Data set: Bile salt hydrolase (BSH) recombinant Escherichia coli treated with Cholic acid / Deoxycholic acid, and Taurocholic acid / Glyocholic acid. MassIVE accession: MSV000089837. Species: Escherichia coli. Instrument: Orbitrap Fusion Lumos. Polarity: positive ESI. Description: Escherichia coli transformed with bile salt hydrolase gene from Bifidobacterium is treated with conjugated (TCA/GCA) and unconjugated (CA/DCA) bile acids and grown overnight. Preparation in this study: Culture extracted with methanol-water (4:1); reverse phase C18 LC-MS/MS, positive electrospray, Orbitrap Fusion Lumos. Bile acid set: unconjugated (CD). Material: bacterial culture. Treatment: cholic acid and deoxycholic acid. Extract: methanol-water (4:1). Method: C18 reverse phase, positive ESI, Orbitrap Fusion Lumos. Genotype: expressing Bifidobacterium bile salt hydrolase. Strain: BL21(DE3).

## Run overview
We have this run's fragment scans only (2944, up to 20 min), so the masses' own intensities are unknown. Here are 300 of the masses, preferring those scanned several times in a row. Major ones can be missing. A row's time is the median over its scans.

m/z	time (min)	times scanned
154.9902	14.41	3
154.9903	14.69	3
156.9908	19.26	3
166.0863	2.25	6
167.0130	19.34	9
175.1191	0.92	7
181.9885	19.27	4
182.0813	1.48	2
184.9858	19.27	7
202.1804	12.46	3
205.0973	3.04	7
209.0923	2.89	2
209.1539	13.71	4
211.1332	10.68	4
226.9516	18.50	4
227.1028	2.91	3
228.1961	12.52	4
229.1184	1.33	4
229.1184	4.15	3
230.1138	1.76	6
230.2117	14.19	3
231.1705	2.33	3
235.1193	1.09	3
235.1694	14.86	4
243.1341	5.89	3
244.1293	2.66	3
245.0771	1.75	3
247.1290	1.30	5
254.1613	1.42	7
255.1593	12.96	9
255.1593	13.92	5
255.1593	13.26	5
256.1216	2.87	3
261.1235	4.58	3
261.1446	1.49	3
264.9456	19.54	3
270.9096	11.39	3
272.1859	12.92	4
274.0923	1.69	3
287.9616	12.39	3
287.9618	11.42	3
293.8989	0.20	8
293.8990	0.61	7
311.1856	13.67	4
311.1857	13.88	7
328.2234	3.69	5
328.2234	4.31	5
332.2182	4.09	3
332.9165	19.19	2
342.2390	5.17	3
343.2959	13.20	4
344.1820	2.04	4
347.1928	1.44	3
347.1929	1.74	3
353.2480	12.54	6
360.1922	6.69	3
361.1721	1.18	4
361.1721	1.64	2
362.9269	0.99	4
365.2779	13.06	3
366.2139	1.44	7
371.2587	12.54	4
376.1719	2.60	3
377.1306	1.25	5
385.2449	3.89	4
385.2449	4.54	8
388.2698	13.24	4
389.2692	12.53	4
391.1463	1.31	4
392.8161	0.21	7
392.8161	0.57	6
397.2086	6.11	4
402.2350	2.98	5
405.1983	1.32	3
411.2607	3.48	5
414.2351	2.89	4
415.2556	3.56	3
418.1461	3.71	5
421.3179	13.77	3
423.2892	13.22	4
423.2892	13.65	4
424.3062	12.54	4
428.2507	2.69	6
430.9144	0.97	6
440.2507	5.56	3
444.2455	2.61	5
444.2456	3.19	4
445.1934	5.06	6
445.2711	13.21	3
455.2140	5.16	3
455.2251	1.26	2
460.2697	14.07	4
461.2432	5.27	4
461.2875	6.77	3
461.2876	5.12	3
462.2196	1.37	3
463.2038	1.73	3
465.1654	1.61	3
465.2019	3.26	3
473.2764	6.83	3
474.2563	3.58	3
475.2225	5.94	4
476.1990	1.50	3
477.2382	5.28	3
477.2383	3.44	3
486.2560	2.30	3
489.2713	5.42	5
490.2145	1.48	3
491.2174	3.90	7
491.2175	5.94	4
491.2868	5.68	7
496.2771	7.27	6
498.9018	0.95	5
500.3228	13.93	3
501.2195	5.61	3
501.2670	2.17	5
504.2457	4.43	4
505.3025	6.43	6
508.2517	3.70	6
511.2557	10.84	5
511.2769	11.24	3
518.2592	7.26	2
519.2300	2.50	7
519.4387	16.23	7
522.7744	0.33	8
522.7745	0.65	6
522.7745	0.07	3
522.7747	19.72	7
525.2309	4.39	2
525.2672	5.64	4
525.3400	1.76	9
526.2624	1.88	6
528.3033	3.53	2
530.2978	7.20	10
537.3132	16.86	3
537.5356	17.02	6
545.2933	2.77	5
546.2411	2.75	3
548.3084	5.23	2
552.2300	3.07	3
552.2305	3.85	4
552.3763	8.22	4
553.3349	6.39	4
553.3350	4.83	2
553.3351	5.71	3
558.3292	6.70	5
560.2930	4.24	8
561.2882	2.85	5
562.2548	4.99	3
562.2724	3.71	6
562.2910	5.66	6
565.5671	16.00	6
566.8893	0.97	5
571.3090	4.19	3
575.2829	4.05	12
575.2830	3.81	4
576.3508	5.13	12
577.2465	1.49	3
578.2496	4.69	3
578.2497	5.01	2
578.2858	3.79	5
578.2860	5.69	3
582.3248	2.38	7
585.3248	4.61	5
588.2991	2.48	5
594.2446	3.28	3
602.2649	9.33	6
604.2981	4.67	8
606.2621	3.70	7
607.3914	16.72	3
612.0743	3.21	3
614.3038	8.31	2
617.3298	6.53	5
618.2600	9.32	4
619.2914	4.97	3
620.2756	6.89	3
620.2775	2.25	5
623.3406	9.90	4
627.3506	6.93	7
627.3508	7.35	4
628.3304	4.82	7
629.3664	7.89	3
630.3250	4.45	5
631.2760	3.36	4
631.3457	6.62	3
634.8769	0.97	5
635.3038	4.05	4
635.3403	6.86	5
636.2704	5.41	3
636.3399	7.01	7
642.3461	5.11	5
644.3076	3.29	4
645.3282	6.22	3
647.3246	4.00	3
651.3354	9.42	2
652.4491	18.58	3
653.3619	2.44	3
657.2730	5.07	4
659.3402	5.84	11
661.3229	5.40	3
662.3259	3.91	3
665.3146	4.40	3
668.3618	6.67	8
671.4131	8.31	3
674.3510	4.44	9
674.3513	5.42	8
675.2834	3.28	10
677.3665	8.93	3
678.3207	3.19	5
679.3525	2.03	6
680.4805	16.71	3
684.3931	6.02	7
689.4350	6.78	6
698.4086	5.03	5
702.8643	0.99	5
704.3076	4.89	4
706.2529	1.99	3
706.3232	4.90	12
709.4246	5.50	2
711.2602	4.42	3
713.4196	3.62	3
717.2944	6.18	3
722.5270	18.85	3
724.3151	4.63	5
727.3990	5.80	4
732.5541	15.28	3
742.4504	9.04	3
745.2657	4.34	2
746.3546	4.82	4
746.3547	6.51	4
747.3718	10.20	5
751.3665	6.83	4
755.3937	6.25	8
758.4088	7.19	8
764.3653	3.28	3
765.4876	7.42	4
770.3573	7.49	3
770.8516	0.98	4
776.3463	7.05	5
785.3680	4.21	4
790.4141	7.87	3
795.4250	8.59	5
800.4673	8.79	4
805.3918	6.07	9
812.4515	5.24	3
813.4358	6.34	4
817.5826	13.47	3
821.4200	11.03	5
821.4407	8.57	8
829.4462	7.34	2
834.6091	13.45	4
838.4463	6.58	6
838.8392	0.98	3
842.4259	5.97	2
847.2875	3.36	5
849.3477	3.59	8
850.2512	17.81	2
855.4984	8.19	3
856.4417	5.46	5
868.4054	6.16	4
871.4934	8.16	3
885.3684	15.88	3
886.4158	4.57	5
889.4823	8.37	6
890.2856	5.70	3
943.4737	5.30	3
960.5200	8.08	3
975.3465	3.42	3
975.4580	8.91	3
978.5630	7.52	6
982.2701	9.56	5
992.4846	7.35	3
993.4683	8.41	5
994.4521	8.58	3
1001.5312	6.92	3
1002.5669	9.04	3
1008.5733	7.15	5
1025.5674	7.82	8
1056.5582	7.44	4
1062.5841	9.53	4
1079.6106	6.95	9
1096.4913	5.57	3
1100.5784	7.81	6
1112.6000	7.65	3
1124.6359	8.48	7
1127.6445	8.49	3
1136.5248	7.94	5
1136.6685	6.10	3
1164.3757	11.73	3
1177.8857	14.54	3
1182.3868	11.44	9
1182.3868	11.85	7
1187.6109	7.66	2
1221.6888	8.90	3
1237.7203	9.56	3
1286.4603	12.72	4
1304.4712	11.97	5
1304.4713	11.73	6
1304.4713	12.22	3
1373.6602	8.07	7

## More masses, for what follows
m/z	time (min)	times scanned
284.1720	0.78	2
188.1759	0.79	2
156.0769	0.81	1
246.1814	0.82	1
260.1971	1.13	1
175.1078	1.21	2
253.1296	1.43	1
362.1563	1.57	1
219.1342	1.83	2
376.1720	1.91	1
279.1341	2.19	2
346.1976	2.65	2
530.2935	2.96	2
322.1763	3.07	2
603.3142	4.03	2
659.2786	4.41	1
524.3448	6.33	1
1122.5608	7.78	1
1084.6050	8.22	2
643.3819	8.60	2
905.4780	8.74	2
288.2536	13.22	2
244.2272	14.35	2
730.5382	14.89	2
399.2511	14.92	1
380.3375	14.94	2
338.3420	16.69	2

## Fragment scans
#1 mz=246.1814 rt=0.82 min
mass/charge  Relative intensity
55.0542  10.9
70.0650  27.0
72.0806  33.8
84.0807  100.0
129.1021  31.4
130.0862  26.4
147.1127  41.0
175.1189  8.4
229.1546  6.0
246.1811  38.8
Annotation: Tentatively Valyllysine, CC(C)C(N)C(=O)NC(CCCCN)C(=O)O or a related isomer (C11H23N3O3, [M+H]+). Estimated probability 0.59. Class: Carboxylic acids and derivatives.
Peaks:
246.1811 C11H24N3O3+ precursor
229.1546 C11H21N2O3+ (NH3 lost)
147.1127 C6H15N2O2+ (C5H9NO lost)
130.0862 C6H12NO2+
129.1021 C6H13N2O+
84.0807 C5H10N+
72.0806 C4H10N+
70.0650 C4H8N+
55.0542 C4H7+

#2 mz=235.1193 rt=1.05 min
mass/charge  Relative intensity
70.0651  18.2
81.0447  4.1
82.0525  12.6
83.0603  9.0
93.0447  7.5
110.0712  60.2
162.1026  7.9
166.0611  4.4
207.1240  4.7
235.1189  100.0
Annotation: [M+H]+ of Cyclo(his-pro) (C11H14N4O2); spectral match. c1ncc(CC2NC(=O)C3CCCN3C2=O)[nH]1.
Peaks:
235.1189 C11H15N4O2+ precursor
207.1240 C10H15N4O+ (CO lost)
166.0611 C7H8N3O2+ (C4H7N lost)
162.1026 C9H12N3+ (C2H3NO2 lost)
110.0712 C5H8N3+
93.0447 C5H5N2+
83.0603 C4H7N2+
81.0447 C4H5N2+
70.0651 C4H8N+

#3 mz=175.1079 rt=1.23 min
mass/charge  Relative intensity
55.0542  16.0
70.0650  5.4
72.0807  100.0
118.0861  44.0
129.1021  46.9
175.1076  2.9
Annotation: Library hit: Gly-Val; C7H14N2O3; [M+H]+; CC(C)C(N=C(O)CN)C(=O)O. Compound class: Carboxylic acids and derivatives.
Peaks:
175.1076 C7H15N2O3+ precursor
129.1021 C6H13N2O+ (CH2O2 lost)
118.0861 C5H12NO2+ (C2H3NO lost)
72.0807 C4H10N+ valine immonium
55.0542 C4H7+

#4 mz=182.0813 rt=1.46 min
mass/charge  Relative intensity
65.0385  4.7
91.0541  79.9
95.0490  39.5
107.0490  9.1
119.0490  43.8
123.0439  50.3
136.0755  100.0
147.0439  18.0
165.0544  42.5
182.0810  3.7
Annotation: C9H11NO3, seen as [M+H]+. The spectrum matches Tyrosine, NC(Cc1ccc(O)cc1)C(=O)O (MSI level 2).
Peaks:
182.0810 C9H12NO3+ precursor
165.0544 C9H9O3+ (NH3 lost)
147.0439 C9H7O2+ (H2O + NH3 lost)
136.0755 C8H10NO+ tyrosine immonium
123.0439 C7H7O2+ (C2H5NO lost)
119.0490 C8H7O+ (CH5NO2 lost)
107.0490 C7H7O+ hydroxybenzyl
95.0490 C6H7O+ (*c1ccc(O)cc1)
91.0541 C7H7+ benzyl/tropylium
65.0385 C5H5+

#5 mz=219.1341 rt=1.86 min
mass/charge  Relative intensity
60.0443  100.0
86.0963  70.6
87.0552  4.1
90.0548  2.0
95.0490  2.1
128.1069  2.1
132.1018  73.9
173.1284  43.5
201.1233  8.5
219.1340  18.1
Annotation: Neutral formula C9H18N2O4 ([M+H]+); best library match Serylleucine, SMILES CC(C)CC(NC(=O)C(N)CO)C(=O)O. A positional isomer or stereoisomer could give the same spectrum.
Peaks:
219.1340 C9H19N2O4+ precursor
201.1233 C9H17N2O3+ (H2O lost)
173.1284 C8H17N2O2+ (CH2O2 lost)
132.1018 C6H14NO2+ (C3H5NO2 lost)
128.1069 C7H14NO+ (C2H5NO3 lost)
90.0548 C3H8NO2+
87.0552 C3H7N2O+
86.0963 C5H12N+
60.0443 C2H6NO+

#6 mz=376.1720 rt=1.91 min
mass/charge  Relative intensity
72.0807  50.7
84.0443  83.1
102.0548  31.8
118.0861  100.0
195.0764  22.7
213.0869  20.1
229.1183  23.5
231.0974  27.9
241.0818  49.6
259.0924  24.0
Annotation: Tentatively Glu-Glu-Val, CC(C)C(NC(=O)C(CCC(=O)O)NC(=O)C(N)CCC(=O)O)C(=O)O or a related isomer (C15H25N3O8, [M+H]+). Estimated probability 0.58. Class: Polypeptides.
Peaks:
259.0924 C10H15N2O6+
241.0818 C10H13N2O5+
231.0974 C9H15N2O5+
229.1183 C10H17N2O4+
213.0869 C9H13N2O4+
195.0764 C9H11N2O3+
118.0861 C5H12NO2+
102.0548 C4H8NO2+
84.0443 C4H6NO+
72.0807 C4H10N+

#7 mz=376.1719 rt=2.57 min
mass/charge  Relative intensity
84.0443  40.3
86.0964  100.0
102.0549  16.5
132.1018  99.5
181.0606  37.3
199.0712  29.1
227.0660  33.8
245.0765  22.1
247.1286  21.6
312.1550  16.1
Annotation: Tentatively Glu-Asp-Ile, CCC(C)C(NC(=O)C(CC(=O)O)NC(=O)C(N)CCC(=O)O)C(=O)O or a related isomer (C15H25N3O8, [M+H]+). Estimated probability 0.52. Class: Polypeptides.
Peaks:
312.1550 C14H22N3O5+ (CH2O2 + H2O lost)
247.1286 C10H19N2O5+
245.0765 C9H13N2O6+
227.0660 C9H11N2O5+
199.0712 C8H11N2O4+
181.0606 C8H9N2O3+
132.1018 C6H14NO2+
102.0549 C4H8NO2+
86.0964 C5H12N+
84.0443 C4H6NO+
Structure candidates for C15H25N3O8 [M+H]+, most likely first:
Glu-Asp-Ile, CCC(C)C(NC(=O)C(CC(=O)O)NC(=O)C(N)CCC(=O)O)C(=O)O (28%)
Glu-Asp-Leu, CC(C)CC(NC(=O)C(CC(=O)O)NC(=O)C(N)CCC(=O)O)C(=O)O (5%)
something else (67%)

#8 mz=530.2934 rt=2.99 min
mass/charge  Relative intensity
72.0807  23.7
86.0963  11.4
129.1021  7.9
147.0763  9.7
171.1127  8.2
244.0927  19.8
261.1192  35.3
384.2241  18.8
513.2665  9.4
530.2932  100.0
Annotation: Tentatively CCC(C)C(N)C(=O)NCC(=O)NC(C(=O)NC(CC(N)=O)C(=O)NC(CCC(N)=O)C(=O)O)C(C)C or a related isomer (C22H39N7O8, [M+H]+). Estimated probability 0.51. Class: Polypeptides.
Peaks:
530.2932 C22H40N7O8+ precursor
513.2665 C22H37N6O8+ (NH3 lost)
384.2241 C17H30N5O5+
261.1192 C9H17N4O5+
244.0927 C9H14N3O5+
171.1127 C8H15N2O2+
147.0763 C5H11N2O3+
129.1021 C6H13N2O+
86.0963 C5H12N+
72.0807 C4H10N+
Structure candidates for C22H39N7O8 [M+H]+, most likely first:
CCC(C)C(N)C(=O)NCC(=O)NC(C(=O)NC(CC(N)=O)C(=O)NC(CCC(N)=O)C(=O)O)C(C)C (11%)
CC(C)CC(N)C(=O)NCC(=O)NC(C(=O)NC(CC(N)=O)C(=O)NC(CCC(N)=O)C(=O)O)C(C)C (in silico) (3%)
something else (86%)

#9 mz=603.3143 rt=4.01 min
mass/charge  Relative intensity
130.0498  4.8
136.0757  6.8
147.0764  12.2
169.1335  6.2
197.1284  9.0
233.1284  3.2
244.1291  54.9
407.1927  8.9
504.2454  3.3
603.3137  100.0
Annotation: [M+H]+ of C29H42N6O8; probably CC(C)C(N)C(=O)N1CCCC1C(=O)NC(Cc1ccc(O)cc1)C(=O)N1CCCC1C(=O)NC(CCC(N)=O)C(=O)O or a near isomer. Estimated probability 0.77. Class: Polypeptides.
Peaks:
603.3137 C29H43N6O8+ precursor
504.2454 C24H34N5O7+ (C5H9NO lost)
407.1927 C19H27N4O6+
244.1291 C10H18N3O4+
233.1284 C13H17N2O2+
197.1284 C10H17N2O2+
169.1335 C9H17N2O+
147.0764 C5H11N2O3+
136.0757 C8H10NO+
130.0498 C5H8NO3+

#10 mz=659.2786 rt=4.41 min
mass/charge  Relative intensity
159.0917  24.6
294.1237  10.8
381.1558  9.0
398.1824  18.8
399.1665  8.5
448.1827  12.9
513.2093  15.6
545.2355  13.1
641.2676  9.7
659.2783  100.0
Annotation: [M+H]+ of C29H38N8O10; probably NC(=O)CCC(NC(=O)C(CC(=O)O)NC(=O)C(Cc1c[nH]c2ccccc12)NC(=O)C1CCCN1C(=O)C(N)CC(N)=O)C(=O)O or a near isomer. Estimated probability 0.72. Class: Polypeptides.
Peaks:
659.2783 C29H39N8O10+ precursor
641.2676 C29H37N8O9+ (H2O lost)
545.2355 C25H33N6O8+
513.2093 C24H29N6O7+
448.1827 C20H26N5O7+
399.1665 C20H23N4O5+
398.1824 C20H24N5O4+
381.1558 C20H21N4O4+
294.1237 C17H16N3O2+
159.0917 C10H11N2+

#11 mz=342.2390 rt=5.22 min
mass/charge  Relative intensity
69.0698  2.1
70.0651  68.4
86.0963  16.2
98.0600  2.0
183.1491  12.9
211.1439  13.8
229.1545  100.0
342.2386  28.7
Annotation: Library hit: diprotin A; C17H31N3O4; [M+H]+; C1CCN(C(=O)C(N)C(C)CC)C1C(=O)NC(C(=O)O)C(C)CC. No standard was run, so an isomer is possible.
Peaks:
342.2386 C17H32N3O4+ precursor
229.1545 C11H21N2O3+
211.1439 C11H19N2O2+
183.1491 C10H19N2O+
98.0600 C5H8NO+
86.0963 C5H12N+
70.0651 C4H8N+
69.0698 C5H9+

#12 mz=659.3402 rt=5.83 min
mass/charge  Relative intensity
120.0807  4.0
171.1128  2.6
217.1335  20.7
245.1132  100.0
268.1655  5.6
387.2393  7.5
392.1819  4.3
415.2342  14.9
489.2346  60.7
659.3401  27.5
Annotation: [M+H]+ of C32H46N6O9; probably CC(NC(=O)C(N)C(C)C)C(=O)N1CCCC1C(=O)NC(Cc1ccccc1)C(=O)N1CCCC1C(=O)NC(CCC(=O)O)C(=O)O or a near isomer. Estimated probability 0.79. Class: Carboxylic acids and derivatives.
Peaks:
659.3401 C32H47N6O9+ precursor
489.2346 C24H33N4O7+
415.2342 C22H31N4O4+
392.1819 C19H26N3O6+
387.2393 C21H31N4O3+
268.1655 C13H22N3O3+
245.1132 C10H17N2O5+
217.1335 C13H17N2O+
120.0807 C8H10N+

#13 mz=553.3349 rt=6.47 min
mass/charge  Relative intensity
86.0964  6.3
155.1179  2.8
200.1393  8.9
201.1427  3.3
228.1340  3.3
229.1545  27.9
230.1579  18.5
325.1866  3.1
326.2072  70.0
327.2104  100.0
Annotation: Tentatively CCC(C)C(NC(=O)C(N)CC(N)=O)C(=O)N1CCCC1C(=O)N1CCCC1C(=O)NC(CC(C)C)C(=O)O or a related isomer (C26H44N6O7, [M+H]+). Estimated probability 0.53. Class: Polypeptides.
Peaks:
326.2072 C16H28N3O4+
229.1545 C11H21N2O3+
200.1393 C9H18N3O2+
86.0964 C5H12N+

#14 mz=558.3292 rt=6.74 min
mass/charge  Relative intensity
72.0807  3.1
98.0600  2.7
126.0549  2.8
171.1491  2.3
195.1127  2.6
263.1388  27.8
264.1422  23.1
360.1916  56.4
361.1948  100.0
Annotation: [M+H]+ of C29H43N5O6; probably CC(C)C(N)C(=O)NC(C(=O)N1CCCC1C(=O)N1CCCC1C(=O)NC(Cc1ccccc1)C(=O)O)C(C)C or a near isomer. Estimated probability 0.77. Class: Polypeptides.
Peaks:
361.1948 C14H27N5O6+•
360.1916 C19H26N3O4+
263.1388 C14H19N2O3+

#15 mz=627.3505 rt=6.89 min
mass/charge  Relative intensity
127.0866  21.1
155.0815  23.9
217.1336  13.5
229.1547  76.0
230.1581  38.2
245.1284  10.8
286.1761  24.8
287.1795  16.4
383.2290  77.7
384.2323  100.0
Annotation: Tentatively Isoleucine, L-prolyl-phenylalanyl-prolylglycyl-prolyl-, CCC(C)C(NC(=O)C1CCCN1C(=O)CNC(=O)C1CCCN1C(=O)C(Cc1ccccc1)NC(=O)C1CCCN1)C(=O)O or a related isomer (C32H46N6O7, [M+H]+). Estimated probability 0.66.
Peaks:
384.2323 C27H30NO+
383.2290 C18H31N4O5+
287.1795 C22H23+
286.1761 C13H24N3O4+
245.1284 C14H17N2O2+
229.1547 C11H21N2O3+
217.1336 C13H17N2O+
155.0815 C7H11N2O2+
127.0866 C6H11N2O+

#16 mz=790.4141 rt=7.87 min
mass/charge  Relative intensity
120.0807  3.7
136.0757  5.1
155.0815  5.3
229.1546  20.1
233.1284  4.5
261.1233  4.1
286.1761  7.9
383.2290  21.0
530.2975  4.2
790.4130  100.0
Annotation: [M+H]+ of C41H55N7O9; probably CCC(C)C(NC(=O)C1CCCN1C(=O)CNC(=O)C1CCCN1C(=O)C(Cc1ccccc1)NC(=O)C1CCCN1C(=O)C(N)Cc1ccc(O)cc1)C(=O)O or a near isomer. Estimated probability 0.72.
Peaks:
790.4130 C41H56N7O9+ precursor
530.2975 C27H40N5O6+
383.2290 C18H31N4O5+
286.1761 C13H24N3O4+
261.1233 C14H17N2O3+
233.1284 C13H17N2O2+
229.1546 C11H21N2O3+
155.0815 C7H11N2O2+
136.0757 C8H10NO+
120.0807 C8H10N+

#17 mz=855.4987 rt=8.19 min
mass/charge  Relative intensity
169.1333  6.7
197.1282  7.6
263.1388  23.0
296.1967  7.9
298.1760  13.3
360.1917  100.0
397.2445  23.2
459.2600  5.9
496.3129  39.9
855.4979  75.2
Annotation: Tentatively CC(C)C(NC(=O)C(NC(=O)C1CCCN1C(=O)C(N)C(C)O)C(C)C)C(=O)NC(C(=O)N1CCCC1C(=O)N1CCCC1C(=O)NC(Cc1ccccc1)C(=O)O)C(C)C or a related isomer (C43H66N8O10, [M+H]+). Estimated probability 0.64. Class: Polypeptides.
Peaks:
855.4979 C43H67N8O10+ precursor
496.3129 C24H42N5O6+
360.1917 C19H26N3O4+
298.1760 C14H24N3O4+
296.1967 C15H26N3O3+
263.1388 C14H19N2O3+
197.1282 C10H17N2O2+
169.1333 C9H17N2O+

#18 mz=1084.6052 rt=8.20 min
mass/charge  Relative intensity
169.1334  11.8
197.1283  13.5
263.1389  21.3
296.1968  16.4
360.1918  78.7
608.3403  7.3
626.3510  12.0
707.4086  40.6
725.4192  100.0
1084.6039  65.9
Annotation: Tentatively CC(C)C(NC(=O)C(NC(=O)C1CCCN1C(=O)C(NC(=O)C(CCC(N)=O)NC(=O)C(N)C(C)O)C(C)O)C(C)C)C(=O)NC(C(=O)N1CCCC1C(=O)N1CCCC1C(=O)NC(Cc1ccccc1)C(=O)O)C(C)C or a related isomer (C52H81N11O14, [M+H]+). Estimated probability 0.51. Class: Carboxylic acids and derivatives.
Peaks:
1084.6039 C52H82N11O14+ precursor
296.1968 C15H26N3O3+
263.1389 C14H19N2O3+
197.1283 C10H17N2O2+
169.1334 C9H17N2O+
Structure candidates for C52H81N11O14 [M+H]+, most likely first:
CC(C)C(NC(=O)C(NC(=O)C1CCCN1C(=O)C(NC(=O)C(CCC(N)=O)NC(=O)C(N)C(C)O)C(C)O)C(C)C)C(=O)NC(C(=O)N1CCCC1C(=O)N1CCCC1C(=O)NC(Cc1ccccc1)C(=O)O)C(C)C (15%)
something else (85%)

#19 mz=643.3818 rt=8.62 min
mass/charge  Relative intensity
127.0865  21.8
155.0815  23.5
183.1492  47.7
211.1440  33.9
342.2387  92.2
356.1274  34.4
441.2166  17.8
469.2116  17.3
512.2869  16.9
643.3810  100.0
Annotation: Tentatively CCC(C)C(NC(=O)C1CCCN1C(=O)C(Cc1ccccc1)NC(=O)C1CCCN1C(=O)CN)C(=O)NC(CC(C)C)C(=O)O or a related isomer (C33H50N6O7, [M+H]+). Estimated probability 0.51. Class: Polypeptides.
Peaks:
643.3810 C33H51N6O7+ precursor
512.2869 C27H38N5O5+
342.2387 C17H32N3O4+
211.1440 C11H19N2O2+
183.1492 C10H19N2O+
155.0815 C7H11N2O2+
127.0865 C6H11N2O+
Structure candidates for C33H50N6O7 [M+H]+, most likely first:
CCC(C)C(NC(=O)C1CCCN1C(=O)C(Cc1ccccc1)NC(=O)C1CCCN1C(=O)CN)C(=O)NC(CC(C)C)C(=O)O (18%)
CCC(C)C(NC(=O)C(NC(=O)C1CCCN1C(=O)C(Cc1ccccc1)NC(=O)C1CCCN1C(=O)CN)C(C)CC)C(=O)O (10%)
CC(C)CC(NC(=O)C(CC(C)C)NC(=O)C1CCCN1C(=O)C(Cc1ccccc1)NC(=O)C1CCCN1C(=O)CN)C(=O)O (in silico) (3%)
something else (69%)

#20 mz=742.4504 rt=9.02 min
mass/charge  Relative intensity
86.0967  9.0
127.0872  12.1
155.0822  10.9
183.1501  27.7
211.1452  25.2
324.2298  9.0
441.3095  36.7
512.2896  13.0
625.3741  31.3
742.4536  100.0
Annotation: Tentatively CCC(C)C(NC(=O)C1CCCN1C(=O)C(Cc1ccccc1)NC(=O)C1CCCN1C(=O)CN)C(=O)NC(CC(C)C)C(=O)NC(C(=O)O)C(C)C or a related isomer (C38H59N7O8, [M+H]+). Estimated probability 0.52. Class: Polypeptides.
Peaks:
742.4536 C38H60N7O8+ precursor
155.0822 C7H11N2O2+
127.0872 C6H11N2O+
86.0967 C5H12N+
Structure candidates for C38H59N7O8 [M+H]+, most likely first:
CCC(C)C(NC(=O)C1CCCN1C(=O)C(Cc1ccccc1)NC(=O)C1CCCN1C(=O)CN)C(=O)NC(CC(C)C)C(=O)NC(C(=O)O)C(C)C (20%)
CCC(C)C(NC(=O)C(NC(=O)C1CCCN1C(=O)C(Cc1ccccc1)NC(=O)C1CCCN1C(=O)CN)C(C)CC)C(=O)NC(C(=O)O)C(C)C (19%)
something else (61%)

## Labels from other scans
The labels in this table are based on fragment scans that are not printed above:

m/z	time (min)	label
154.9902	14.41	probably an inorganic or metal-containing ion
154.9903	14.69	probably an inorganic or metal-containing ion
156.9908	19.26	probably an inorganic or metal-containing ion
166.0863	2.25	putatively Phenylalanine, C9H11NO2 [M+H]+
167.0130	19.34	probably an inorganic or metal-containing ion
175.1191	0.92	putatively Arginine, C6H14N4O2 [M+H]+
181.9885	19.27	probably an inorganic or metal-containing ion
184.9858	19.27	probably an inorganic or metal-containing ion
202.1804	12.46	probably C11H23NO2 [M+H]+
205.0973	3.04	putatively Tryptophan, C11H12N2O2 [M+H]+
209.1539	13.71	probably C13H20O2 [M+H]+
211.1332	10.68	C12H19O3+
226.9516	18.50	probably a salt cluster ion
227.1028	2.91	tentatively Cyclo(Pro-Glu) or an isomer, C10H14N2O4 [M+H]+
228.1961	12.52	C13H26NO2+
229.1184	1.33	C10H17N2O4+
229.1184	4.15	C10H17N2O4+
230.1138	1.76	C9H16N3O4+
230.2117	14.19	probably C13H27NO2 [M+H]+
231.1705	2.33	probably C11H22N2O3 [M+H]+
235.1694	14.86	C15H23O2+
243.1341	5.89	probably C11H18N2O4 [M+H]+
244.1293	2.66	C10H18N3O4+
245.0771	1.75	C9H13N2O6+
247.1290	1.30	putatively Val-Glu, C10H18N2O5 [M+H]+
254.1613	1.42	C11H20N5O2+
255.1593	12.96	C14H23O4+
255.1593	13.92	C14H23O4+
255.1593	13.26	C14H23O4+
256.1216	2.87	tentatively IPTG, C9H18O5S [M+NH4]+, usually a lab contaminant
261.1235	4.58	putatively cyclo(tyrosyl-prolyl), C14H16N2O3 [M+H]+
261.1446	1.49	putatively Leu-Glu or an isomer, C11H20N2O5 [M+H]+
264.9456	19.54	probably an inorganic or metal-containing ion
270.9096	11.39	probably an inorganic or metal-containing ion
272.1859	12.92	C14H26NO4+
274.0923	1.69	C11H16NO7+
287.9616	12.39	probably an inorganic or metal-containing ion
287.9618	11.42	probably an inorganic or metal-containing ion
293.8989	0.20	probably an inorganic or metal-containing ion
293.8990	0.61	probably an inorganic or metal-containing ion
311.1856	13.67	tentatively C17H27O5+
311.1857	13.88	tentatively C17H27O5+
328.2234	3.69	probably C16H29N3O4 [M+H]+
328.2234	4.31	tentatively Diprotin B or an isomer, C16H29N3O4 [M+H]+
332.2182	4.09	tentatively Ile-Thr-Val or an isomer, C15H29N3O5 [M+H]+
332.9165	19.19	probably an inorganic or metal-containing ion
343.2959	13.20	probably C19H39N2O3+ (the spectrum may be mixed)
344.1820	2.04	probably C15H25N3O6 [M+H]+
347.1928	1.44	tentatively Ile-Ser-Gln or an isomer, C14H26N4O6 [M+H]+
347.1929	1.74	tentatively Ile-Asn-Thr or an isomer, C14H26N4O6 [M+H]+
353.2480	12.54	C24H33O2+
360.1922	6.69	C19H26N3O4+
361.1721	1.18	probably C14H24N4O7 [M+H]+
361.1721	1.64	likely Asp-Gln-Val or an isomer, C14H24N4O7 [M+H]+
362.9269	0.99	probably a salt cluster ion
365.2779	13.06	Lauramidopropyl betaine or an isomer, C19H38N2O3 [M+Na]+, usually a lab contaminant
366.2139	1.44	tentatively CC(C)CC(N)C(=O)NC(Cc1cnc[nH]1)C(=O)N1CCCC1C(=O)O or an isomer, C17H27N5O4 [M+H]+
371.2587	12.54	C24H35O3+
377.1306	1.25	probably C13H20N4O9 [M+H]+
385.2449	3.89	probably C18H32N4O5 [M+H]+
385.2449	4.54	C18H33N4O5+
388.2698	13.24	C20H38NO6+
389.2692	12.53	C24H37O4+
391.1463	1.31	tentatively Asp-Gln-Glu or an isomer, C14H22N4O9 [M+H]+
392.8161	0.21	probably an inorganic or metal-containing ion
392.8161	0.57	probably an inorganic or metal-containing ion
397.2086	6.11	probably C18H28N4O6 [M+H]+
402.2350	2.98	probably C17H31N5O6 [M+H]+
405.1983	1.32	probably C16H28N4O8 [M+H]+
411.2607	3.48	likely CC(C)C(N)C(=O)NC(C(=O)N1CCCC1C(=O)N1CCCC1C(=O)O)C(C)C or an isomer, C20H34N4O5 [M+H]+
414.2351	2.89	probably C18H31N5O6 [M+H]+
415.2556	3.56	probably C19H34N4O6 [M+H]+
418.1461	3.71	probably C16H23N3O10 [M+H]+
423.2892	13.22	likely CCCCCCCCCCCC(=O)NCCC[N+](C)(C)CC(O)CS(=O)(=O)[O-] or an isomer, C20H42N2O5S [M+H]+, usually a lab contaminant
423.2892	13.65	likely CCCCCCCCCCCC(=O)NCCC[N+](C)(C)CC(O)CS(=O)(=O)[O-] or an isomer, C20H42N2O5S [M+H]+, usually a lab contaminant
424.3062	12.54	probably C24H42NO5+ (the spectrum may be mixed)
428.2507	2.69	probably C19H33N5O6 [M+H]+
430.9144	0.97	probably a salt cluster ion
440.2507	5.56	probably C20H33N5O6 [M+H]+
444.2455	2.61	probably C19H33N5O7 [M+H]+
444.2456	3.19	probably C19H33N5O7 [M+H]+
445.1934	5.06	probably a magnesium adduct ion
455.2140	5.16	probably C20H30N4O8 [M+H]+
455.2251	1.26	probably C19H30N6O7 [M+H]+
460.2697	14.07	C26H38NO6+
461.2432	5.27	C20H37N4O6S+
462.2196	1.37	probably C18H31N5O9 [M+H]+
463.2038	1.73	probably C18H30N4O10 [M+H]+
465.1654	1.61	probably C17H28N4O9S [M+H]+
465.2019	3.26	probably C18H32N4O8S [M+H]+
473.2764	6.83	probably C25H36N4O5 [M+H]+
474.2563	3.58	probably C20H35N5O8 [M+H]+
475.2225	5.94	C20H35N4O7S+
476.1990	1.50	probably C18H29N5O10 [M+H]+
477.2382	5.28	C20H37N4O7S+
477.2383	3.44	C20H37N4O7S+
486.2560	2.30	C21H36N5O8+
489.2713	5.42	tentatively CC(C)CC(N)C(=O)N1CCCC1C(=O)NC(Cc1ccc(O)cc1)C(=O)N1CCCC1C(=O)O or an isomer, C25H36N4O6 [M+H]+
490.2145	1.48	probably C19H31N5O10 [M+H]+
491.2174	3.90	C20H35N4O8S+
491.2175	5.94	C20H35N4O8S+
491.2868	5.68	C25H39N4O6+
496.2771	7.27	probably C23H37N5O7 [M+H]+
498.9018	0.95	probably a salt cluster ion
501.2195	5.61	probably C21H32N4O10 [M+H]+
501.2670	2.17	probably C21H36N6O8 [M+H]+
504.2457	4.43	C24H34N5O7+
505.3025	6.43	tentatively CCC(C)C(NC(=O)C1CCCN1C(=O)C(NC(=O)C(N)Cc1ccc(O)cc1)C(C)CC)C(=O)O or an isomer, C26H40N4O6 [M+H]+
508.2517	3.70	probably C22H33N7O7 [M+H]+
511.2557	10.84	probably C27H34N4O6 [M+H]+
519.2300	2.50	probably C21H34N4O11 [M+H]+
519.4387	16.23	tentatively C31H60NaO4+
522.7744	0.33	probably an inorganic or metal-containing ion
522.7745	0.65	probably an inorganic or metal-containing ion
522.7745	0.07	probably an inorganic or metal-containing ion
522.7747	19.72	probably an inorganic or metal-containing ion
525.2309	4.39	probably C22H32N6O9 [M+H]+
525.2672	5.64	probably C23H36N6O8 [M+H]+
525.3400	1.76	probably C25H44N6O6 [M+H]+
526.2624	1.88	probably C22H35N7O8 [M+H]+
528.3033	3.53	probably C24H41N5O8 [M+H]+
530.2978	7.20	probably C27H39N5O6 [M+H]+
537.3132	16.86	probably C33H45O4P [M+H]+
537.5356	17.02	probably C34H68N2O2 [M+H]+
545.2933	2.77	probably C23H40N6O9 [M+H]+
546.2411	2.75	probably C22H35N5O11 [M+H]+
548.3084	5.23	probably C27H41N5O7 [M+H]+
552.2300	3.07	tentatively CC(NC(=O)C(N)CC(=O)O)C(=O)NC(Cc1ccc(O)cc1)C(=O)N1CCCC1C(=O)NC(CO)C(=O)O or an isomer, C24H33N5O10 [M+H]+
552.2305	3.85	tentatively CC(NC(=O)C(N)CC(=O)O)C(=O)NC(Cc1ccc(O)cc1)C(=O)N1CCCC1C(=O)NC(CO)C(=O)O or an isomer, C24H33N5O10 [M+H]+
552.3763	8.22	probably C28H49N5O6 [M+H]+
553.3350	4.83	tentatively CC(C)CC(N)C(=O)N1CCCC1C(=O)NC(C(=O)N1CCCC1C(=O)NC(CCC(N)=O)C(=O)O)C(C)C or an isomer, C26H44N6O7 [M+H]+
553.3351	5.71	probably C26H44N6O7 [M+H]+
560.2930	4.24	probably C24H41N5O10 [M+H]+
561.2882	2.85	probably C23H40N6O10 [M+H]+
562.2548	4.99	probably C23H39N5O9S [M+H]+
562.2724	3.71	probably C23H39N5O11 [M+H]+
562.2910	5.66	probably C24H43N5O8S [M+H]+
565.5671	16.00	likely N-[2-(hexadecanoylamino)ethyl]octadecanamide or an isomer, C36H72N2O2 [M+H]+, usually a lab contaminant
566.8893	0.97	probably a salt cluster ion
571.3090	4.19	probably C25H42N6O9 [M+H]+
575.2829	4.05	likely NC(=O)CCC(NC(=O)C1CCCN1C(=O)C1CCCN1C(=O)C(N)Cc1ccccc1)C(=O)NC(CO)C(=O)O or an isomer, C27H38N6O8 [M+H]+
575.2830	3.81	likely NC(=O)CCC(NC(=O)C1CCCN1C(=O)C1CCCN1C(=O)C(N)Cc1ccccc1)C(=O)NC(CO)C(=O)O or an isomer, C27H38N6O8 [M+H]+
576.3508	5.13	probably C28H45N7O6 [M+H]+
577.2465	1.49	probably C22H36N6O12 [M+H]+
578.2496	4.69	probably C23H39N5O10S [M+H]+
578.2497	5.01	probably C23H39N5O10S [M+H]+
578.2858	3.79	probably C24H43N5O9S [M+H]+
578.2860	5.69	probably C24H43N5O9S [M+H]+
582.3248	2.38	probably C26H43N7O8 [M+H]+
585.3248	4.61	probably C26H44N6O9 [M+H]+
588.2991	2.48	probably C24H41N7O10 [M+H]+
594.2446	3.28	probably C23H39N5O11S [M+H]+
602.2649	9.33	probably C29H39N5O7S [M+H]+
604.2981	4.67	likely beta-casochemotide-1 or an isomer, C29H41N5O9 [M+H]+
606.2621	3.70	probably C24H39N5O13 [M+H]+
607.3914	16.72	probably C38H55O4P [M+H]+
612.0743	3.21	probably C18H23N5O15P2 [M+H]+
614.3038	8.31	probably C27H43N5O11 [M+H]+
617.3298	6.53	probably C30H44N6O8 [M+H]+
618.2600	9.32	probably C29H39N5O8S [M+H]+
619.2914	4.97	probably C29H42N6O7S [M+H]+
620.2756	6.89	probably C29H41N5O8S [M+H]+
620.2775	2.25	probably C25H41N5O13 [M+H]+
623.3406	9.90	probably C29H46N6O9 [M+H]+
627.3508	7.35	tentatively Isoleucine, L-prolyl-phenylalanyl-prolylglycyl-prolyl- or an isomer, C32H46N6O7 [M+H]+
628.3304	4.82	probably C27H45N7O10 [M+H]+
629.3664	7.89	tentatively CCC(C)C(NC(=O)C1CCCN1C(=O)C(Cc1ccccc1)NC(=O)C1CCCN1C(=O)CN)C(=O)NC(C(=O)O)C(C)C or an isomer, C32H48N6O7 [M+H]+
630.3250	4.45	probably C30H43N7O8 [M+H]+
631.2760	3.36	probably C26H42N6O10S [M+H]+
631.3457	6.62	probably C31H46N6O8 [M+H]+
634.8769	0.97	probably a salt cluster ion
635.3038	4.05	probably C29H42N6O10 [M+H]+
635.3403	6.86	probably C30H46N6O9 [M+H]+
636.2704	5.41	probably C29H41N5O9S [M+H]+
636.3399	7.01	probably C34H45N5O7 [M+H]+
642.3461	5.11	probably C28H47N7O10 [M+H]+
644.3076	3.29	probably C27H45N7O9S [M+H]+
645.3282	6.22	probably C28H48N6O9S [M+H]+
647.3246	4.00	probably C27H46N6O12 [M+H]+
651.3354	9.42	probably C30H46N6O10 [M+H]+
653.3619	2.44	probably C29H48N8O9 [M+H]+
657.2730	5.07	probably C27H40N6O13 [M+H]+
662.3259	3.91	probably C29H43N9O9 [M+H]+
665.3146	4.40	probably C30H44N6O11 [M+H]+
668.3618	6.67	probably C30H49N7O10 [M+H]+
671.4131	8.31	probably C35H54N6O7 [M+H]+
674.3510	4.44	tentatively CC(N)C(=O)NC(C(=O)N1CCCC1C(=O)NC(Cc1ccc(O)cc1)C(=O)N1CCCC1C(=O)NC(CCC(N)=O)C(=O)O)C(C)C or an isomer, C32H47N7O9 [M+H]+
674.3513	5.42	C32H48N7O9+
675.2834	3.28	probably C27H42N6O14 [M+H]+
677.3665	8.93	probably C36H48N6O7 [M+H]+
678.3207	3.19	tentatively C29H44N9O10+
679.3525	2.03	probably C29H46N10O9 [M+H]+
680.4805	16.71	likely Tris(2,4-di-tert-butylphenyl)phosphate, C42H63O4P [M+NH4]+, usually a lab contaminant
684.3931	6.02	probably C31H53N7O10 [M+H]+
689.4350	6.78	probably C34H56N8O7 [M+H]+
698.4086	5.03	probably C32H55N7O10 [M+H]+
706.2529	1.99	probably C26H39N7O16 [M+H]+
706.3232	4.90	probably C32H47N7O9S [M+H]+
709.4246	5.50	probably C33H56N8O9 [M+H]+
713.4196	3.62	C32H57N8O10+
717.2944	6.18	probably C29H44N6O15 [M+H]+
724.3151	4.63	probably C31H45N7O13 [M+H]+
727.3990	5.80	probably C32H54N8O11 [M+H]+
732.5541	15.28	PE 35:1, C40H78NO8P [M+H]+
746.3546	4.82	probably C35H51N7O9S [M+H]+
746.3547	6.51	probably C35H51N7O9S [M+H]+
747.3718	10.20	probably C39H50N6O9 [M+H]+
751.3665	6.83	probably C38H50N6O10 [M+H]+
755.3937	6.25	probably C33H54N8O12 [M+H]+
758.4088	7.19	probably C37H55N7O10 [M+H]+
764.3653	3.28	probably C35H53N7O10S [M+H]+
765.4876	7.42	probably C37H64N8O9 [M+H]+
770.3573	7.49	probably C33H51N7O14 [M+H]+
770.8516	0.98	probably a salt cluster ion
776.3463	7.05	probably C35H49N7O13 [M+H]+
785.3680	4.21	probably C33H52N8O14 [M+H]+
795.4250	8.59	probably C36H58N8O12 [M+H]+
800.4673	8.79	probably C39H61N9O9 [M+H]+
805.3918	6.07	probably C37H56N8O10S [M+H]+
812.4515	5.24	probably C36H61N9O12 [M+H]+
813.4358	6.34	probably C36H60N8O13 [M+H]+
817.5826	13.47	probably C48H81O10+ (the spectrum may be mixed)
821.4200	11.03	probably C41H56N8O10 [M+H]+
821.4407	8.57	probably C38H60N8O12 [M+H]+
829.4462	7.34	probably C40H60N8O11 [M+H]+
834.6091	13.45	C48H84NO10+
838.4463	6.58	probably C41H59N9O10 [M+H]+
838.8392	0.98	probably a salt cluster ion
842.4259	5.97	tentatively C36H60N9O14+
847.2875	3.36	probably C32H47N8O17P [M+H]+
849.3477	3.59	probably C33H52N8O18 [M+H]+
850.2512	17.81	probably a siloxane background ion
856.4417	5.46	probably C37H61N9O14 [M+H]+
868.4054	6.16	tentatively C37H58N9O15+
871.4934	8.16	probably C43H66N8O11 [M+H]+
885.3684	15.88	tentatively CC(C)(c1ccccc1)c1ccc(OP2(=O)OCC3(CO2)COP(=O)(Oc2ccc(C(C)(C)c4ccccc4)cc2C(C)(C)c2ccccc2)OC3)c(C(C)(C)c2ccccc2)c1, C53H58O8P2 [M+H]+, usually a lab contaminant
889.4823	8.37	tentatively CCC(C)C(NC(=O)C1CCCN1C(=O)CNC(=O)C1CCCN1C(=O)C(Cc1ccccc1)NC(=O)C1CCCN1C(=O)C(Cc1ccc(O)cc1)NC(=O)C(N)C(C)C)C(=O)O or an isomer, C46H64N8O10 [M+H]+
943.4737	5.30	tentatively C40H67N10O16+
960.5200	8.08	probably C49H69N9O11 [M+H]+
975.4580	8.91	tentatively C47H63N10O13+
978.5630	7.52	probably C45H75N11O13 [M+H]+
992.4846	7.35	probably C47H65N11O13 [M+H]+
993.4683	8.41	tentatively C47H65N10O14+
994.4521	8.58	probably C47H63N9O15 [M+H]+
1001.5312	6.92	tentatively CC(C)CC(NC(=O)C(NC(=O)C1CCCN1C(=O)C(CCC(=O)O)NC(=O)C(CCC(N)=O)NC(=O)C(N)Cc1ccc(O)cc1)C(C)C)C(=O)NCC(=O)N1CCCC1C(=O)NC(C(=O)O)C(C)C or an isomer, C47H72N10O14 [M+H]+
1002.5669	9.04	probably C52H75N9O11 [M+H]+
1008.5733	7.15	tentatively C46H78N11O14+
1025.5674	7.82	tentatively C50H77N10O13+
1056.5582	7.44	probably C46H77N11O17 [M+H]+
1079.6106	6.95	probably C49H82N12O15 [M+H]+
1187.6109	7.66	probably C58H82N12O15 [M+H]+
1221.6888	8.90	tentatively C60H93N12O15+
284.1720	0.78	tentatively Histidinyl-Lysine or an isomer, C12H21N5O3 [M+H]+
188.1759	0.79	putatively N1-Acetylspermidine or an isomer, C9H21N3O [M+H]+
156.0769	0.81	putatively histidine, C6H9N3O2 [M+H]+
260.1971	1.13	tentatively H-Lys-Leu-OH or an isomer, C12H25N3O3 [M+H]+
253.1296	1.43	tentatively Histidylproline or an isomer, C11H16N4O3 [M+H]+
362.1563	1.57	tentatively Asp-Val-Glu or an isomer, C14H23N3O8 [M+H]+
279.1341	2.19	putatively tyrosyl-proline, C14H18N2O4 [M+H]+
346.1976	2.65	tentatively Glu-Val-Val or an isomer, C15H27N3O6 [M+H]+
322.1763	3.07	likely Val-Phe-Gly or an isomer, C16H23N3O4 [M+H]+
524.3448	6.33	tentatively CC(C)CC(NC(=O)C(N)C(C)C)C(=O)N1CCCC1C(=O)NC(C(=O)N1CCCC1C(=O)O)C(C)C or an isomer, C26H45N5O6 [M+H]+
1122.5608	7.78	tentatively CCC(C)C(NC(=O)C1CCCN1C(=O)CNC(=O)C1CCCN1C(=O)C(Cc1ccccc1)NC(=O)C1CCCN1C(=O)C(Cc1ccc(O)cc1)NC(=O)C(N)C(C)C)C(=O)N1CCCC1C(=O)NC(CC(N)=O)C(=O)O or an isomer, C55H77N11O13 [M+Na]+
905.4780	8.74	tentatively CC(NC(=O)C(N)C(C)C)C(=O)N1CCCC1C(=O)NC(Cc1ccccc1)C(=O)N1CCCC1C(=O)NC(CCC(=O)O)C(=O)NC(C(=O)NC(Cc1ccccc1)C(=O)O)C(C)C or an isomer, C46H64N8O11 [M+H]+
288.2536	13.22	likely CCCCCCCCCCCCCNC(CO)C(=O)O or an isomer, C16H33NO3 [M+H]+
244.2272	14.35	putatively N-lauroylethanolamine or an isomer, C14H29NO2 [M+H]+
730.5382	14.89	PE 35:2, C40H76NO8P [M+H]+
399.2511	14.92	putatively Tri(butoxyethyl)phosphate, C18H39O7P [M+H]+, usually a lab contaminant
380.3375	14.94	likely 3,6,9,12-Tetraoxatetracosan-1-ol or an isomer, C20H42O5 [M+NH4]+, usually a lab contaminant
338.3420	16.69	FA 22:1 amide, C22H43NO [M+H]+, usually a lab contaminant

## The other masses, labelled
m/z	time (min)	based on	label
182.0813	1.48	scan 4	putatively Tyrosine, C9H11NO3 [M+H]+
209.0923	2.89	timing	probably [M+H-H2O]+ of the molecule that gives 227.1028 (tentatively Cyclo(Pro-Glu) or an isomer)
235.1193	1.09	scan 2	putatively Cyclo(his-pro), C11H14N4O2 [M+H]+
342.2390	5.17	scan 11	putatively diprotin A or an isomer, C17H31N3O4 [M+H]+
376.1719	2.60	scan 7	tentatively Glu-Asp-Ile or an isomer, C15H25N3O8 [M+H]+
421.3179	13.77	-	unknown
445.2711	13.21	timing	probably [M+Na]+ of the molecule that gives 423.2892 (C20H42N2O5S), usually a lab contaminant
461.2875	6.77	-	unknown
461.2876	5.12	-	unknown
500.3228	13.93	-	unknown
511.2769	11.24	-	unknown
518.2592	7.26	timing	probably [M+Na]+ of the molecule that gives 496.2771 (C23H37N5O7)
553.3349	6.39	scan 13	tentatively CCC(C)C(NC(=O)C(N)CC(N)=O)C(=O)N1CCCC1C(=O)N1CCCC1C(=O)NC(CC(C)C)C(=O)O or an isomer, C26H44N6O7 [M+H]+
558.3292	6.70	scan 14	likely CC(C)C(N)C(=O)NC(C(=O)N1CCCC1C(=O)N1CCCC1C(=O)NC(Cc1ccccc1)C(=O)O)C(C)C or an isomer, C29H43N5O6 [M+H]+
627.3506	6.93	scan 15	tentatively Isoleucine, L-prolyl-phenylalanyl-prolylglycyl-prolyl- or an isomer, C32H46N6O7 [M+H]+
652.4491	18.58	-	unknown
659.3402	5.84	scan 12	likely CC(NC(=O)C(N)C(C)C)C(=O)N1CCCC1C(=O)NC(Cc1ccccc1)C(=O)N1CCCC1C(=O)NC(CCC(=O)O)C(=O)O or an isomer, C32H46N6O9 [M+H]+
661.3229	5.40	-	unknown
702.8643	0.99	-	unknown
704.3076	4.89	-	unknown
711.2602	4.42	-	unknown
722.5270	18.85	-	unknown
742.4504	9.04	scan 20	tentatively CCC(C)C(NC(=O)C1CCCN1C(=O)C(Cc1ccccc1)NC(=O)C1CCCN1C(=O)CN)C(=O)NC(CC(C)C)C(=O)NC(C(=O)O)C(C)C or an isomer, C38H59N7O8 [M+H]+
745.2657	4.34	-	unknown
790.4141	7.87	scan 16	likely CCC(C)C(NC(=O)C1CCCN1C(=O)CNC(=O)C1CCCN1C(=O)C(Cc1ccccc1)NC(=O)C1CCCN1C(=O)C(N)Cc1ccc(O)cc1)C(=O)O or an isomer, C41H55N7O9 [M+H]+
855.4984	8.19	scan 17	tentatively CC(C)C(NC(=O)C(NC(=O)C1CCCN1C(=O)C(N)C(C)O)C(C)C)C(=O)NC(C(=O)N1CCCC1C(=O)N1CCCC1C(=O)NC(Cc1ccccc1)C(=O)O)C(C)C or an isomer, C43H66N8O10 [M+H]+
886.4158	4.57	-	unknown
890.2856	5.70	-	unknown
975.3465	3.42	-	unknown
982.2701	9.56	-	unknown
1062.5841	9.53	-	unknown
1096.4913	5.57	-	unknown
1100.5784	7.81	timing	probably [M+H]+ of the molecule that gives 1122.5608 (C55H77N11O13)
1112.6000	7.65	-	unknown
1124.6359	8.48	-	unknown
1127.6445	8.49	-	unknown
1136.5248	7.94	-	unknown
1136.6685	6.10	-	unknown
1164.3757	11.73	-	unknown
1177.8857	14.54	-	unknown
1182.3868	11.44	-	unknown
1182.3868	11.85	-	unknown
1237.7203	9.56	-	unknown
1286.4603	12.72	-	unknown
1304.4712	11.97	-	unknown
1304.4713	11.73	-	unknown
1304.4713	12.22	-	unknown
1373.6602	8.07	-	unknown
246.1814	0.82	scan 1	tentatively Valyllysine or an isomer, C11H23N3O3 [M+H]+
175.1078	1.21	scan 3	putatively Gly-Val, C7H14N2O3 [M+H]+
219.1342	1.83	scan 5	putatively Serylleucine or an isomer, C9H18N2O4 [M+H]+
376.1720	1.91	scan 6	tentatively Glu-Glu-Val or an isomer, C15H25N3O8 [M+H]+
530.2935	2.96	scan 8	tentatively CCC(C)C(N)C(=O)NCC(=O)NC(C(=O)NC(CC(N)=O)C(=O)NC(CCC(N)=O)C(=O)O)C(C)C or an isomer, C22H39N7O8 [M+H]+
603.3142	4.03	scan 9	likely CC(C)C(N)C(=O)N1CCCC1C(=O)NC(Cc1ccc(O)cc1)C(=O)N1CCCC1C(=O)NC(CCC(N)=O)C(=O)O or an isomer, C29H42N6O8 [M+H]+
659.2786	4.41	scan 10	likely NC(=O)CCC(NC(=O)C(CC(=O)O)NC(=O)C(Cc1c[nH]c2ccccc12)NC(=O)C1CCCN1C(=O)C(N)CC(N)=O)C(=O)O or an isomer, C29H38N8O10 [M+H]+
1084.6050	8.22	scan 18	tentatively CC(C)C(NC(=O)C(NC(=O)C1CCCN1C(=O)C(NC(=O)C(CCC(N)=O)NC(=O)C(N)C(C)O)C(C)O)C(C)C)C(=O)NC(C(=O)N1CCCC1C(=O)N1CCCC1C(=O)NC(Cc1ccccc1)C(=O)O)C(C)C or an isomer, C52H81N11O14 [M+H]+
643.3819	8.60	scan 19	tentatively CCC(C)C(NC(=O)C1CCCN1C(=O)C(Cc1ccccc1)NC(=O)C1CCCN1C(=O)CN)C(=O)NC(CC(C)C)C(=O)O or an isomer, C33H50N6O7 [M+H]+

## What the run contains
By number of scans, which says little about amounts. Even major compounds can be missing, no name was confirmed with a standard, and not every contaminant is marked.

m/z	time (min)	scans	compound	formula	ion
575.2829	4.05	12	likely NC(=O)CCC(NC(=O)C1CCCN1C(=O)C1CCCN1C(=O)C(N)Cc1ccccc1)C(=O)NC(CO)C(=O)O or an isomer	C27H38N6O8	[M+H]+
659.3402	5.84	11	likely CC(NC(=O)C(N)C(C)C)C(=O)N1CCCC1C(=O)NC(Cc1ccccc1)C(=O)N1CCCC1C(=O)NC(CCC(=O)O)C(=O)O or an isomer	C32H46N6O9	[M+H]+
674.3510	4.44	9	tentatively CC(N)C(=O)NC(C(=O)N1CCCC1C(=O)NC(Cc1ccc(O)cc1)C(=O)N1CCCC1C(=O)NC(CCC(N)=O)C(=O)O)C(C)C or an isomer	C32H47N7O9	[M+H]+
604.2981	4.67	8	likely beta-casochemotide-1 or an isomer	C29H41N5O9	[M+H]+
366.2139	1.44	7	tentatively CC(C)CC(N)C(=O)NC(Cc1cnc[nH]1)C(=O)N1CCCC1C(=O)O or an isomer	C17H27N5O4	[M+H]+
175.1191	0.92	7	putatively Arginine	C6H14N4O2	[M+H]+
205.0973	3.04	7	putatively Tryptophan	C11H12N2O2	[M+H]+
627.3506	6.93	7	tentatively Isoleucine, L-prolyl-phenylalanyl-prolylglycyl-prolyl- or an isomer	C32H46N6O7	[M+H]+
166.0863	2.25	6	putatively Phenylalanine	C9H11NO2	[M+H]+
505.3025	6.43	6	tentatively CCC(C)C(NC(=O)C1CCCN1C(=O)C(NC(=O)C(N)Cc1ccc(O)cc1)C(C)CC)C(=O)O or an isomer	C26H40N4O6	[M+H]+
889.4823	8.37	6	tentatively CCC(C)C(NC(=O)C1CCCN1C(=O)CNC(=O)C1CCCN1C(=O)C(Cc1ccccc1)NC(=O)C1CCCN1C(=O)C(Cc1ccc(O)cc1)NC(=O)C(N)C(C)C)C(=O)O or an isomer	C46H64N8O10	[M+H]+
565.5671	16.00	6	likely N-[2-(hexadecanoylamino)ethyl]octadecanamide or an isomer, usually a lab contaminant	C36H72N2O2	[M+H]+
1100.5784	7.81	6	tentatively CCC(C)C(NC(=O)C1CCCN1C(=O)CNC(=O)C1CCCN1C(=O)C(Cc1ccccc1)NC(=O)C1CCCN1C(=O)C(Cc1ccc(O)cc1)NC(=O)C(N)C(C)C)C(=O)N1CCCC1C(=O)NC(CC(N)=O)C(=O)O or an isomer	C55H77N11O13	probably [M+H]+
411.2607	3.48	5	likely CC(C)C(N)C(=O)NC(C(=O)N1CCCC1C(=O)N1CCCC1C(=O)O)C(C)C or an isomer	C20H34N4O5	[M+H]+
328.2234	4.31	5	tentatively Diprotin B or an isomer	C16H29N3O4	[M+H]+
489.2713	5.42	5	tentatively CC(C)CC(N)C(=O)N1CCCC1C(=O)NC(Cc1ccc(O)cc1)C(=O)N1CCCC1C(=O)O or an isomer	C25H36N4O6	[M+H]+
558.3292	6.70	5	likely CC(C)C(N)C(=O)NC(C(=O)N1CCCC1C(=O)N1CCCC1C(=O)NC(Cc1ccccc1)C(=O)O)C(C)C or an isomer	C29H43N5O6	[M+H]+
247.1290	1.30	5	putatively Val-Glu	C10H18N2O5	[M+H]+
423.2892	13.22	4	likely CCCCCCCCCCCC(=O)NCCC[N+](C)(C)CC(O)CS(=O)(=O)[O-] or an isomer, usually a lab contaminant	C20H42N2O5S	[M+H]+
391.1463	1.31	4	tentatively Asp-Gln-Glu or an isomer	C14H22N4O9	[M+H]+
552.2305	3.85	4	tentatively CC(NC(=O)C(N)CC(=O)O)C(=O)NC(Cc1ccc(O)cc1)C(=O)N1CCCC1C(=O)NC(CO)C(=O)O or an isomer	C24H33N5O10	[M+H]+
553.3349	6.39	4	tentatively CCC(C)C(NC(=O)C(N)CC(N)=O)C(=O)N1CCCC1C(=O)N1CCCC1C(=O)NC(CC(C)C)C(=O)O or an isomer	C26H44N6O7	[M+H]+
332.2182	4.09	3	tentatively Ile-Thr-Val or an isomer	C15H29N3O5	[M+H]+
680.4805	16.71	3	likely Tris(2,4-di-tert-butylphenyl)phosphate, usually a lab contaminant	C42H63O4P	[M+NH4]+
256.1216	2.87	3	tentatively IPTG, usually a lab contaminant	C9H18O5S	[M+NH4]+
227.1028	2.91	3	tentatively Cyclo(Pro-Glu) or an isomer	C10H14N2O4	[M+H]+
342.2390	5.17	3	putatively diprotin A or an isomer	C17H31N3O4	[M+H]+
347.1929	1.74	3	tentatively Ile-Asn-Thr or an isomer	C14H26N4O6	[M+H]+
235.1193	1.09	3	putatively Cyclo(his-pro)	C11H14N4O2	[M+H]+
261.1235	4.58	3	putatively cyclo(tyrosyl-prolyl)	C14H16N2O3	[M+H]+
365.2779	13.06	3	Lauramidopropyl betaine or an isomer, usually a lab contaminant	C19H38N2O3	[M+Na]+
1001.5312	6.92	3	tentatively CC(C)CC(NC(=O)C(NC(=O)C1CCCN1C(=O)C(CCC(=O)O)NC(=O)C(CCC(N)=O)NC(=O)C(N)Cc1ccc(O)cc1)C(C)C)C(=O)NCC(=O)N1CCCC1C(=O)NC(C(=O)O)C(C)C or an isomer	C47H72N10O14	[M+H]+
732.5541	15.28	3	PE 35:1	C40H78NO8P	[M+H]+
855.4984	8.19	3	tentatively CC(C)C(NC(=O)C(NC(=O)C1CCCN1C(=O)C(N)C(C)O)C(C)C)C(=O)NC(C(=O)N1CCCC1C(=O)N1CCCC1C(=O)NC(Cc1ccccc1)C(=O)O)C(C)C or an isomer	C43H66N8O10	[M+H]+
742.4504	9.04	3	tentatively CCC(C)C(NC(=O)C1CCCN1C(=O)C(Cc1ccccc1)NC(=O)C1CCCN1C(=O)CN)C(=O)NC(CC(C)C)C(=O)NC(C(=O)O)C(C)C or an isomer	C38H59N7O8	[M+H]+
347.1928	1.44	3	tentatively Ile-Ser-Gln or an isomer	C14H26N4O6	[M+H]+
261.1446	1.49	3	putatively Leu-Glu or an isomer	C11H20N2O5	[M+H]+
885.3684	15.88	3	tentatively CC(C)(c1ccccc1)c1ccc(OP2(=O)OCC3(CO2)COP(=O)(Oc2ccc(C(C)(C)c4ccccc4)cc2C(C)(C)c2ccccc2)OC3)c(C(C)(C)c2ccccc2)c1, usually a lab contaminant	C53H58O8P2	[M+H]+
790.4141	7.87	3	likely CCC(C)C(NC(=O)C1CCCN1C(=O)CNC(=O)C1CCCN1C(=O)C(Cc1ccccc1)NC(=O)C1CCCN1C(=O)C(N)Cc1ccc(O)cc1)C(=O)O or an isomer	C41H55N7O9	[M+H]+
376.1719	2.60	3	tentatively Glu-Asp-Ile or an isomer	C15H25N3O8	[M+H]+
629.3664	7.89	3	tentatively CCC(C)C(NC(=O)C1CCCN1C(=O)C(Cc1ccccc1)NC(=O)C1CCCN1C(=O)CN)C(=O)NC(C(=O)O)C(C)C or an isomer	C32H48N6O7	[M+H]+
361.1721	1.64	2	likely Asp-Gln-Val or an isomer	C14H24N4O7	[M+H]+
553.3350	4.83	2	tentatively CC(C)CC(N)C(=O)N1CCCC1C(=O)NC(C(=O)N1CCCC1C(=O)NC(CCC(N)=O)C(=O)O)C(C)C or an isomer	C26H44N6O7	[M+H]+
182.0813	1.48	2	putatively Tyrosine	C9H11NO3	[M+H]+
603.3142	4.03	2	likely CC(C)C(N)C(=O)N1CCCC1C(=O)NC(Cc1ccc(O)cc1)C(=O)N1CCCC1C(=O)NC(CCC(N)=O)C(=O)O or an isomer	C29H42N6O8	[M+H]+
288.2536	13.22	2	likely CCCCCCCCCCCCCNC(CO)C(=O)O or an isomer	C16H33NO3	[M+H]+
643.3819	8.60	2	tentatively CCC(C)C(NC(=O)C1CCCN1C(=O)C(Cc1ccccc1)NC(=O)C1CCCN1C(=O)CN)C(=O)NC(CC(C)C)C(=O)O or an isomer	C33H50N6O7	[M+H]+
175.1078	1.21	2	putatively Gly-Val	C7H14N2O3	[M+H]+
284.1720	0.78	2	tentatively Histidinyl-Lysine or an isomer	C12H21N5O3	[M+H]+
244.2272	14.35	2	putatively N-lauroylethanolamine or an isomer	C14H29NO2	[M+H]+
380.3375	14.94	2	likely 3,6,9,12-Tetraoxatetracosan-1-ol or an isomer, usually a lab contaminant	C20H42O5	[M+NH4]+
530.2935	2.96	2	tentatively CCC(C)C(N)C(=O)NCC(=O)NC(C(=O)NC(CC(N)=O)C(=O)NC(CCC(N)=O)C(=O)O)C(C)C or an isomer	C22H39N7O8	[M+H]+
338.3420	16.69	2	FA 22:1 amide, usually a lab contaminant	C22H43NO	[M+H]+
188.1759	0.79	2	putatively N1-Acetylspermidine or an isomer	C9H21N3O	[M+H]+
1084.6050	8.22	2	tentatively CC(C)C(NC(=O)C(NC(=O)C1CCCN1C(=O)C(NC(=O)C(CCC(N)=O)NC(=O)C(N)C(C)O)C(C)O)C(C)C)C(=O)NC(C(=O)N1CCCC1C(=O)N1CCCC1C(=O)NC(Cc1ccccc1)C(=O)O)C(C)C or an isomer	C52H81N11O14	[M+H]+
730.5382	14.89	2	PE 35:2	C40H76NO8P	[M+H]+
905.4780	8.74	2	tentatively CC(NC(=O)C(N)C(C)C)C(=O)N1CCCC1C(=O)NC(Cc1ccccc1)C(=O)N1CCCC1C(=O)NC(CCC(=O)O)C(=O)NC(C(=O)NC(Cc1ccccc1)C(=O)O)C(C)C or an isomer	C46H64N8O11	[M+H]+
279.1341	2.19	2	putatively tyrosyl-proline	C14H18N2O4	[M+H]+
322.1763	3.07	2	likely Val-Phe-Gly or an isomer	C16H23N3O4	[M+H]+
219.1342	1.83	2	putatively Serylleucine or an isomer	C9H18N2O4	[M+H]+
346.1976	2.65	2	tentatively Glu-Val-Val or an isomer	C15H27N3O6	[M+H]+
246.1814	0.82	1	tentatively Valyllysine or an isomer	C11H23N3O3	[M+H]+
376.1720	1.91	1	tentatively Glu-Glu-Val or an isomer	C15H25N3O8	[M+H]+
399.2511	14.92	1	putatively Tri(butoxyethyl)phosphate, usually a lab contaminant	C18H39O7P	[M+H]+
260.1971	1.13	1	tentatively H-Lys-Leu-OH or an isomer	C12H25N3O3	[M+H]+
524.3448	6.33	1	tentatively CC(C)CC(NC(=O)C(N)C(C)C)C(=O)N1CCCC1C(=O)NC(C(=O)N1CCCC1C(=O)O)C(C)C or an isomer	C26H45N5O6	[M+H]+
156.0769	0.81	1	putatively histidine	C6H9N3O2	[M+H]+
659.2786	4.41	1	likely NC(=O)CCC(NC(=O)C(CC(=O)O)NC(=O)C(Cc1c[nH]c2ccccc12)NC(=O)C1CCCN1C(=O)C(N)CC(N)=O)C(=O)O or an isomer	C29H38N8O10	[M+H]+
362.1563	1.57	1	tentatively Asp-Val-Glu or an isomer	C14H23N3O8	[M+H]+
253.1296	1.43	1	tentatively Histidylproline or an isomer	C11H16N4O3	[M+H]+